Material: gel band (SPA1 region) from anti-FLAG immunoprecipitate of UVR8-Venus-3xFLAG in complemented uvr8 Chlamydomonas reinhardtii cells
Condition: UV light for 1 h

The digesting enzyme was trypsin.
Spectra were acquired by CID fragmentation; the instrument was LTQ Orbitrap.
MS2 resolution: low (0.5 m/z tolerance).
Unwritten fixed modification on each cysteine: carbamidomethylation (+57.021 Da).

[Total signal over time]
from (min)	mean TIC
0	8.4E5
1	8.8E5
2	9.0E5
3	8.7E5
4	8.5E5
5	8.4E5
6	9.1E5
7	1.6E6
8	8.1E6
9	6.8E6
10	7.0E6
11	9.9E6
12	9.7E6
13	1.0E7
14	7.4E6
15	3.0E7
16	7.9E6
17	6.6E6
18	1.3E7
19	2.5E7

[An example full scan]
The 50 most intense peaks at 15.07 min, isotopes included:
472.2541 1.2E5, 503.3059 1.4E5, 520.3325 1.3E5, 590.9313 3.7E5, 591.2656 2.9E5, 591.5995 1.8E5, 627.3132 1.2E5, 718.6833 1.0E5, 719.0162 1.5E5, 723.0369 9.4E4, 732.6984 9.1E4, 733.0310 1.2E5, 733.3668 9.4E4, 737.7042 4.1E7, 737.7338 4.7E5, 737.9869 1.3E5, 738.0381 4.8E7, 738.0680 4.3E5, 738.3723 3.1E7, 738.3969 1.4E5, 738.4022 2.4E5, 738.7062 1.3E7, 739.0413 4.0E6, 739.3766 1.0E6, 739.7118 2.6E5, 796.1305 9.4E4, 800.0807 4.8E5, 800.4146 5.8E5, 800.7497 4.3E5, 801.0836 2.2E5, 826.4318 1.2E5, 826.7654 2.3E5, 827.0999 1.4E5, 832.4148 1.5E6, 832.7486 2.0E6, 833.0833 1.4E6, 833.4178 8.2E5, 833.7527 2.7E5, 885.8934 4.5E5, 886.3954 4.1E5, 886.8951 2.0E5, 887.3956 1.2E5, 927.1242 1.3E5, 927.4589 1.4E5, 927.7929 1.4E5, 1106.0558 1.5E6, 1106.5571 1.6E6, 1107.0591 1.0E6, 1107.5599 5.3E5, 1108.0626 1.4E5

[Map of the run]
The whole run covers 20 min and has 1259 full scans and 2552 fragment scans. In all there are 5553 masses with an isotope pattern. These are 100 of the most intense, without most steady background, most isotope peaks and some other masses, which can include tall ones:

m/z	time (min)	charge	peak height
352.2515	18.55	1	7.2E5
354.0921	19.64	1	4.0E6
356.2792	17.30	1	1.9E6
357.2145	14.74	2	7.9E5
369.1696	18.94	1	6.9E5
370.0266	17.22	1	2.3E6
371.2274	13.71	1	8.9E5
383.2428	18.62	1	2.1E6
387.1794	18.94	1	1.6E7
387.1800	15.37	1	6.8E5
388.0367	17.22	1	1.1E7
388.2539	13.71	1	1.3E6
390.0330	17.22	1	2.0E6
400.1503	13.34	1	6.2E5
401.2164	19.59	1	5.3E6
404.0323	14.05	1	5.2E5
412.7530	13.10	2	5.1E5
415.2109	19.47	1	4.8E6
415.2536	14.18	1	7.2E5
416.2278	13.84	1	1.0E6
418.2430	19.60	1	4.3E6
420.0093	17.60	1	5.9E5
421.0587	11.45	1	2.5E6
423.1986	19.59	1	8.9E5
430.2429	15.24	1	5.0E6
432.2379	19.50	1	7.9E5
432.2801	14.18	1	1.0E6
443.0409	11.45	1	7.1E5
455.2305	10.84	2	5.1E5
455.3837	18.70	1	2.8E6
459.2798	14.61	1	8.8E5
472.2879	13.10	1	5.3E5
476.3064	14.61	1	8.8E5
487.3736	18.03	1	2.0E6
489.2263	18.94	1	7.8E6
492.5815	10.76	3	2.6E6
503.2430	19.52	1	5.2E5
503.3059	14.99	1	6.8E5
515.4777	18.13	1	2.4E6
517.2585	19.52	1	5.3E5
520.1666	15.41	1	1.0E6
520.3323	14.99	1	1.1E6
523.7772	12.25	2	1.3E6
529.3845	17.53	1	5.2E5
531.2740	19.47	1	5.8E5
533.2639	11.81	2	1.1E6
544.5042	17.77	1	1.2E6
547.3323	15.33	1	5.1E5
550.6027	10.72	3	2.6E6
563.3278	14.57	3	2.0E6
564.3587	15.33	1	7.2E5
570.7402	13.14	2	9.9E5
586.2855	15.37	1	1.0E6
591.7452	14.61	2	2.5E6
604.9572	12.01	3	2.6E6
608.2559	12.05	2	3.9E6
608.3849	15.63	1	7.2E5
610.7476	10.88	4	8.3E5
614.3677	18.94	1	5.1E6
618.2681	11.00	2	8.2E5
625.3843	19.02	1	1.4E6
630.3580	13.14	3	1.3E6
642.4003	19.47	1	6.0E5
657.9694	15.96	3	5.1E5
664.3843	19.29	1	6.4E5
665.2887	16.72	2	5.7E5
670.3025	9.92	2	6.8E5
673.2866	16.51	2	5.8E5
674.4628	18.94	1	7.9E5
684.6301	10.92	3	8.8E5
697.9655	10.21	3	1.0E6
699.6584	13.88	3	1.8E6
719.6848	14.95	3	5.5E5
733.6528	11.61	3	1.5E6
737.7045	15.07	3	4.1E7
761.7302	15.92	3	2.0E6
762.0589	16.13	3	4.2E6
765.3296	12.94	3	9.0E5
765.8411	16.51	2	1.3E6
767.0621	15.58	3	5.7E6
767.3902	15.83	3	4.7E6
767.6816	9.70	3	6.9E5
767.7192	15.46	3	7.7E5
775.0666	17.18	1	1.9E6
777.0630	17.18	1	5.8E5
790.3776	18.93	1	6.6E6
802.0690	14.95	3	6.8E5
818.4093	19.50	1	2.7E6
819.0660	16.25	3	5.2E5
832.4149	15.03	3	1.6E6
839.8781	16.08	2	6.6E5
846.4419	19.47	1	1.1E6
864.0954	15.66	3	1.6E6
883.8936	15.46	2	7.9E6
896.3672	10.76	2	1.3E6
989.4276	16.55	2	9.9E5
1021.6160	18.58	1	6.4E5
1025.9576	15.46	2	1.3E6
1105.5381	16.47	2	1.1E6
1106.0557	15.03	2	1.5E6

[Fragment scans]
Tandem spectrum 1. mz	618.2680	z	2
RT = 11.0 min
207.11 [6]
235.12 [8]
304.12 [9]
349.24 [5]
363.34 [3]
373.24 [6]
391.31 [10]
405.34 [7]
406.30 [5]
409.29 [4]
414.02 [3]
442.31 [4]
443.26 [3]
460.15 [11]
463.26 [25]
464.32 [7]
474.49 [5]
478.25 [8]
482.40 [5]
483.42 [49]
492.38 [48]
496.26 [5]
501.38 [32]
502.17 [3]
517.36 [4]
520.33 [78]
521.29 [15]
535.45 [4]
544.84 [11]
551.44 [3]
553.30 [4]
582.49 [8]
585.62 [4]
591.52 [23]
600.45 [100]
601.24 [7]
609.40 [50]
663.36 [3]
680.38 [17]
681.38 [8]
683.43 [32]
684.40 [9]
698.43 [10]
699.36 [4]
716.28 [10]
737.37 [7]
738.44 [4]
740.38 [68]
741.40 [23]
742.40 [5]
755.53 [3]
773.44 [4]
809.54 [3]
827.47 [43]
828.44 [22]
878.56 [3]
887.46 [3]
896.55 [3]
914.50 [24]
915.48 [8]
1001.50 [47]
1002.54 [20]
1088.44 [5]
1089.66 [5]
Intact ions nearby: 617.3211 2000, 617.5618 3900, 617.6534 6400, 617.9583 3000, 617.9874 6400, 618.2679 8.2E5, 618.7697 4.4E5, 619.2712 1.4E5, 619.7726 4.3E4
Peptide candidates:
1) FSSSSGYGGGSSR (prob. 99%)
Source protein: Keratin, type I cytoskeletal 9 (KRT9, P35527, Homo sapiens) (or a close relative), a common contaminant
Peak labels: 349.24 = y3; 406.30 = y4; 463.26 = y5; 520.33 = y6; 683.43 = y7; 740.38 = y8; 827.47 = y9; 914.50 = y10; 1001.50 = y11; 501.38 = y11^2+; 1088.44 = y12; 544.84 = y12^2+; 235.12 = b2; 409.29 = b4; 496.26 = b5; 553.30 = b6; 716.28 = b7; 773.44 = b8; 887.46 = b10; 492.38 = y11-H2O^2+; 304.12 = b3-H2O; 391.31 = b4-H2O; 478.25 = b5-H2O; 698.43 = b7-H2O; 207.11 = a2; 609.40 = precursor-H2O^2+; 464.32 = y5 isotope; 521.29 = y6 isotope; 684.40 = y7 isotope; 699.36 = b7-H2O isotope; 741.40 = y8 isotope; 828.44 = y9 isotope; 915.48 = y10 isotope; 1002.54 = y11 isotope

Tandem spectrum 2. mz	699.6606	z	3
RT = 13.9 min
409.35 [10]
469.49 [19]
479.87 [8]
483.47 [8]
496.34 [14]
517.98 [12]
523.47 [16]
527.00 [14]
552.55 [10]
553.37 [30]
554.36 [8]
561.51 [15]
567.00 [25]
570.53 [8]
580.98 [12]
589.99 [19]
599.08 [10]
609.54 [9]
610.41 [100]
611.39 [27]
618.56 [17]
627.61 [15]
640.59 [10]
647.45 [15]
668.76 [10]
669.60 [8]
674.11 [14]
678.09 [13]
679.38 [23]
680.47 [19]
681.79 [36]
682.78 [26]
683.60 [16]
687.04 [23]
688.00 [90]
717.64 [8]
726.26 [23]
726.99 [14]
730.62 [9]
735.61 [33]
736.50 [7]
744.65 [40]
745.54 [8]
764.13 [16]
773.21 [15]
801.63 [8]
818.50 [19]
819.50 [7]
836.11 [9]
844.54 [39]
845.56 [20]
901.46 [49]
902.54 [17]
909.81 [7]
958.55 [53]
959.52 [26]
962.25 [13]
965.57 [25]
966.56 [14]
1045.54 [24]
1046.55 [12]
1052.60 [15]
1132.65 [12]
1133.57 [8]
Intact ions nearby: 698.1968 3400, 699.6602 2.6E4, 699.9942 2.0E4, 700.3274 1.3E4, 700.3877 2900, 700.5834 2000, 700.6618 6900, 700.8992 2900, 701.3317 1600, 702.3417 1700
Peptide candidates:
1) SSSKGSLGGGFSSGGFSGGSFSR (prob. 99%)
Source protein: Keratin, type I cytoskeletal 10 (KRT10, P13645, Homo sapiens) (or a close relative), a common contaminant
Peak labels: 409.35 = y3; 496.34 = y4; 553.37 = y5; 610.41 = y6; 844.54 = y8; 901.46 = y9; 958.55 = y10; 479.87 = y10^2+; 1045.54 = y11; 523.47 = y11^2+; 1132.65 = y12; 567.00 = y12^2+; 640.59 = y13^2+; 647.45 = b7; 818.50 = b10; 965.57 = b11; 483.47 = b11^2+; 1052.60 = b12; 527.00 = b12^2+; 570.53 = b13^2+; 599.08 = b14^2+; 627.61 = b15^2+; 744.65 = b17^2+; 773.21 = b18^2+; 801.63 = b19^2+; 679.38 = y7-H2O; 517.98 = b12-H2O^2+; 561.51 = b13-H2O^2+; 589.99 = b14-H2O^2+; 618.56 = b15-H2O^2+; 735.61 = b17-H2O^2+; 764.13 = b18-H2O^2+; 836.11 = b20-H2O^2+; 962.25 = y21^2+ or b22^2+; 554.36 = y5 isotope; 611.39 = y6 isotope; 819.50 = b10 isotope; 845.56 = y8 isotope; 902.54 = y9 isotope; 959.52 = y10 isotope; 966.56 = b11 isotope; 1046.55 = y11 isotope; 1133.57 = y12 isotope

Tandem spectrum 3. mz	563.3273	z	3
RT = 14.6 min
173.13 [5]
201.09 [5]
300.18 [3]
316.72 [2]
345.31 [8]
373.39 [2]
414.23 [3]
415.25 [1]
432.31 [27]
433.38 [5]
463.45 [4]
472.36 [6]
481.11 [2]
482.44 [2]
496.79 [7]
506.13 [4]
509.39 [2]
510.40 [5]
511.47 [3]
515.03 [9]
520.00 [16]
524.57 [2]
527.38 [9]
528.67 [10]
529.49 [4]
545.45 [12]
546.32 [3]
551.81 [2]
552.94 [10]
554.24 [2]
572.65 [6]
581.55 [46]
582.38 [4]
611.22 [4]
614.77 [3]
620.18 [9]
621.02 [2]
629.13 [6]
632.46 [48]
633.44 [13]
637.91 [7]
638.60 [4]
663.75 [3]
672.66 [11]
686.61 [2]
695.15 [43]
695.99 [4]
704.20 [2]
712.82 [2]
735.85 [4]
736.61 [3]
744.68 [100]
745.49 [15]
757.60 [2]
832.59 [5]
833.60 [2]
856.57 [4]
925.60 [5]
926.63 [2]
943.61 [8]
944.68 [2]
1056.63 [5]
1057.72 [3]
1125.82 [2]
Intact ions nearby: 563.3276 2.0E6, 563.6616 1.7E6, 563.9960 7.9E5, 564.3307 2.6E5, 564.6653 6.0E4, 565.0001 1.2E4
Peptide candidates:
1) SLVNLGGSKSISISVAR (prob. 99%)
Source protein: Keratin, type II cytoskeletal 1 (KRT1, P04264, Homo sapiens) (or a close relative), a common contaminant
Peak labels: 345.31 = y3; 432.31 = y4; 545.45 = y5; 632.46 = y6; 745.49 = y7; 373.39 = y7^2+; 832.59 = y8; 481.11 = y9^2+; 524.57 = y10^2+; 552.94 = y11^2+; 581.55 = y12^2+; 637.91 = y13^2+; 695.15 = y14^2+; 744.68 = y15^2+; 201.09 = b2; 300.18 = b3; 527.38 = b5; 856.57 = b9; 943.61 = b10; 1056.63 = b11; 672.66 = b14^2+; 510.40 = b5-NH3; 925.60 = b10-H2O; 520.00 = b11-H2O^2+; 620.18 = b13-H2O^2+; 528.67 = b11^2+ or y16-H2O^3+; 433.38 = y4 isotope; 546.32 = y5 isotope; 633.44 = y6 isotope; 833.60 = y8 isotope; 926.63 = b10-H2O isotope; 944.68 = b10 isotope; 1057.72 = b11 isotope

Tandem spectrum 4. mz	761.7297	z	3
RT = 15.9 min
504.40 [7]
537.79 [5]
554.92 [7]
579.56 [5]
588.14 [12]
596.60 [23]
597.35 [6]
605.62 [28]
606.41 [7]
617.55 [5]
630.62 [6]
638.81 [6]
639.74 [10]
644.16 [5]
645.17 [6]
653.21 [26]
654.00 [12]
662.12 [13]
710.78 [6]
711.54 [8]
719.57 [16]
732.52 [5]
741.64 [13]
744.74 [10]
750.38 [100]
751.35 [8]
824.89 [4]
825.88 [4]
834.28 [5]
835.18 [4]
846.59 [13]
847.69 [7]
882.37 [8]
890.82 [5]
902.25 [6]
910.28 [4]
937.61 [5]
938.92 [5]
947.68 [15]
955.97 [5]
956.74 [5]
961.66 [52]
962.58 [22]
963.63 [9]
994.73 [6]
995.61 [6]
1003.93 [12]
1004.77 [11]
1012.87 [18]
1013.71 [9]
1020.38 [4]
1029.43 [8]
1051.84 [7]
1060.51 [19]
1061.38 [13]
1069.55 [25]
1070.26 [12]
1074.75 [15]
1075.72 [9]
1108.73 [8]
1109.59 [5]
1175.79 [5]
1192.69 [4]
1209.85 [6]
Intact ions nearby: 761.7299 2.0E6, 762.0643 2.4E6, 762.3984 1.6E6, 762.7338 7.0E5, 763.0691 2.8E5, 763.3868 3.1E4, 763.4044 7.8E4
Peptide candidates:
1) IITHPNFNGNTLDNDIMLIK (prob. 99%)
Source protein: Trypsin (P00761, Sus scrofa), a common contaminant
Peak labels: 504.40 = y4; 617.55 = y5; 732.52 = y6; 846.59 = y7; 961.66 = y8; 1074.75 = y9; 1175.79 = y10; 910.28 = y16^2+; 1029.43 = y18^2+; 937.61 = b8; 994.73 = b9; 1108.73 = b10; 554.92 = b10^2+; 1209.85 = b11; 605.62 = b11^2+; 662.12 = b12^2+; 719.57 = b13^2+; 1012.87 = b18^2+; 596.60 = b11-H2O^2+; 847.69 = y7 isotope; 962.58 = y8 isotope; 1075.72 = y9 isotope; 1109.59 = b10 isotope

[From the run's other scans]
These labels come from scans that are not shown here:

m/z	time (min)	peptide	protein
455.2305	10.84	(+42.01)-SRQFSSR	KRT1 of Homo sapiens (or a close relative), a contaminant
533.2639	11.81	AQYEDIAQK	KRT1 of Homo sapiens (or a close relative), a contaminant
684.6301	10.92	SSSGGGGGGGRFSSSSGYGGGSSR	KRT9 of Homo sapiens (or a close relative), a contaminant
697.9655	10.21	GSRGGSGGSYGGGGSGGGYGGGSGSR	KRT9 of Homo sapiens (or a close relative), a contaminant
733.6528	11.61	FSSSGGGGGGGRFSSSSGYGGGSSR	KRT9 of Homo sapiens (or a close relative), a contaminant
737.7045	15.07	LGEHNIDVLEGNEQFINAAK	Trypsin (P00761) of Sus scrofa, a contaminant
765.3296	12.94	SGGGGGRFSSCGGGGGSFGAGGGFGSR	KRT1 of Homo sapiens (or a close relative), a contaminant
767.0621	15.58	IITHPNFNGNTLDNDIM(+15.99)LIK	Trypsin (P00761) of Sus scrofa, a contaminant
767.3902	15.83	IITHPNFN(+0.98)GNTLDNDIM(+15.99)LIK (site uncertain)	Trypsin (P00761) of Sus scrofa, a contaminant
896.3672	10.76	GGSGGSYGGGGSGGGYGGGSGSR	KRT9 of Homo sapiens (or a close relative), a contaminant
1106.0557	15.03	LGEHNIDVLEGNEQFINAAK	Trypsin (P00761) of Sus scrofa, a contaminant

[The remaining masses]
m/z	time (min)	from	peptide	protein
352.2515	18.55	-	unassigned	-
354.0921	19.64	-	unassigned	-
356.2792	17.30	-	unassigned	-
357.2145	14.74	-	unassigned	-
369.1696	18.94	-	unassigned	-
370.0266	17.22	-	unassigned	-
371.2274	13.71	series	probably an ethoxylated polymer, in a series with steps of C2H4O	-
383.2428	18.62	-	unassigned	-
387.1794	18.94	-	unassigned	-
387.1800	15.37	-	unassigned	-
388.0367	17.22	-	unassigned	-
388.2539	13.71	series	probably an ethoxylated polymer, in a series with steps of C2H4O	-
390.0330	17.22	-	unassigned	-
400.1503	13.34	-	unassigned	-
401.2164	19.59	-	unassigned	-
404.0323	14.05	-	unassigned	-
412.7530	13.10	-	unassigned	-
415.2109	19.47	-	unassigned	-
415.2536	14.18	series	probably an ethoxylated polymer, in a series with steps of C2H4O	-
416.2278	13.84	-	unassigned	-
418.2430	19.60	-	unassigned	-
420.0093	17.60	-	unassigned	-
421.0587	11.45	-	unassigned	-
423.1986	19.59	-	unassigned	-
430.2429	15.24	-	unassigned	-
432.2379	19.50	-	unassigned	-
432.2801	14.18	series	probably an ethoxylated polymer, in a series with steps of C2H4O	-
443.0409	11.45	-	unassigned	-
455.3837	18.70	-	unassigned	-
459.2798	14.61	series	probably an ethoxylated polymer, in a series with steps of C2H4O	-
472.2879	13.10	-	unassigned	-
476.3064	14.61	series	probably an ethoxylated polymer, in a series with steps of C2H4O	-
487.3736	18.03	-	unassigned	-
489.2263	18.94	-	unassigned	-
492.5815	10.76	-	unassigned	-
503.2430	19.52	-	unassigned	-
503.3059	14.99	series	probably an ethoxylated polymer, in a series with steps of C2H4O	-
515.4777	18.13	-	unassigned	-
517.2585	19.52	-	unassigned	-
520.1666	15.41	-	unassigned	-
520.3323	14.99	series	probably an ethoxylated polymer, in a series with steps of C2H4O	-
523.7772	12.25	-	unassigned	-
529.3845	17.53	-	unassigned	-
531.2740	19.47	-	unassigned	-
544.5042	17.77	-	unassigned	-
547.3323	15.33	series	probably an ethoxylated polymer, in a series with steps of C2H4O	-
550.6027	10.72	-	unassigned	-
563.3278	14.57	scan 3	SLVNLGGSKSISISVAR	KRT1 of Homo sapiens (or a close relative), a contaminant
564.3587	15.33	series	probably an ethoxylated polymer, in a series with steps of C2H4O	-
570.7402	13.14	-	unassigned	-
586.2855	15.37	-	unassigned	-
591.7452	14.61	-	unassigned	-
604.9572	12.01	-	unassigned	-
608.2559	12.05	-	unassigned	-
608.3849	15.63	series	probably an ethoxylated polymer, in a series with steps of C2H4O	-
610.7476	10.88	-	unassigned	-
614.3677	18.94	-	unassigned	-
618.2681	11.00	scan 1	FSSSSGYGGGSSR	KRT9 of Homo sapiens (or a close relative), a contaminant
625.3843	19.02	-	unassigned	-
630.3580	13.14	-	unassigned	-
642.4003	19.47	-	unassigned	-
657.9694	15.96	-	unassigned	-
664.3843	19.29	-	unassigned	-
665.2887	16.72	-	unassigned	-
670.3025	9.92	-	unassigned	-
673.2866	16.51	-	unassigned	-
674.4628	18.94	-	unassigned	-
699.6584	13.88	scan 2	SSSKGSLGGGFSSGGFSGGSFSR	KRT10 of Homo sapiens (or a close relative), a contaminant
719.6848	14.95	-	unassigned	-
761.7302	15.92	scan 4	IITHPNFNGNTLDNDIMLIK	Trypsin (P00761) of Sus scrofa, a contaminant
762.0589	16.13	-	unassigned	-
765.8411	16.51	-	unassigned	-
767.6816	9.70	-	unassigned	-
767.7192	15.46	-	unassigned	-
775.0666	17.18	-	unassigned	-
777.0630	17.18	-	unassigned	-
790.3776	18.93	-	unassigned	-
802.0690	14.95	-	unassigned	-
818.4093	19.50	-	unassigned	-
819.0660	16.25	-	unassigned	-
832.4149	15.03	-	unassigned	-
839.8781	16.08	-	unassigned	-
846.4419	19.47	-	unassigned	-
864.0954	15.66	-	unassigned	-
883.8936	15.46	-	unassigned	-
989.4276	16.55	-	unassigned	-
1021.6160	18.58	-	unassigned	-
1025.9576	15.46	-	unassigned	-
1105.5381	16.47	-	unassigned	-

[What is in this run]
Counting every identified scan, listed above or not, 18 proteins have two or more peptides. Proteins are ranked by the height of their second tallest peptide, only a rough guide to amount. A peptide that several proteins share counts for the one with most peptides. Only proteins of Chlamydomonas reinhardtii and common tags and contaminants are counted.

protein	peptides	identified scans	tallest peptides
Trypsin (P00761, Sus scrofa), a common contaminant	17	65	1.4E7 1.1E7 5.7E6
Keratin, type I cytoskeletal 9 (KRT9, P35527, Homo sapiens), a common contaminant	53	73	2.7E6 1.6E6 1.5E6
Keratin, type II cytoskeletal 1 (KRT1, P04264, Homo sapiens), a common contaminant	55	70	2.0E6 1.5E6 1.2E6
Keratin, type II cytoskeletal 2 epidermal (KRT2, P35908, Homo sapiens), a common contaminant	27	30	4.1E5 4.0E5 3.3E5
COP1 (CHLRE_02g085050v5, A0A141CN33)	32	53	5.0E5 3.3E5 3.1E5
Keratin, type I cytoskeletal 10 (KRT10, P13645, Homo sapiens), a common contaminant	21	27	1.8E6 2.9E5 2.3E5
Keratin, type II cytoskeletal 6A (KRT6A, P02538, Homo sapiens), a common contaminant	15	16	3.2E5 2.1E5 2.1E5
Keratin, type I cytoskeletal 16 (KRT16, P08779, Homo sapiens), a common contaminant	11	13	2.1E5 1.9E5 1.1E5
Keratin, type I cytoskeletal 14 (KRT14, P02533, Homo sapiens), a common contaminant	6	6	1.5E5 1.4E5 5.5E4
Green fluorescent protein (GFP, P42212, Aequorea victoria)	3	5	1.7E5 9.8E4 3.2E4
Keratin, type II cytoskeletal 5 (KRT5, P13647, Homo sapiens), a common contaminant	11	11	2.5E5 9.5E4 7.9E4
UV-B photoreceptor (CHLRE_05g230600v5, A0A141CN32)	5	6	8.1E4 7.5E4 6.8E4
Keratin, type I cytoskeletal 17 (KRT17, Q04695, Homo sapiens), a common contaminant	4	5	7.4E4 6.9E4 5.2E4
Hornerin (HRNR, Q86YZ3, Homo sapiens), a common contaminant	19	23	1.1E5 5.4E4 4.1E4
Keratin, type II cytoskeletal 6B (KRT6B, P04259, Homo sapiens), a common contaminant	3	3	2.5E5 3.2E4 1.1E4
Dermcidin (DCD, P81605, Homo sapiens), a common contaminant	2	2	3.2E4 2.9E4
Albumin (ALB, P02768, Homo sapiens), a common contaminant	6	6	2.9E4 2.8E4 1.3E4
Uncharacterized protein (CHLRE_01g053850v5, A0A2K3E886)	6	7	9.1E4 2.5E4 8400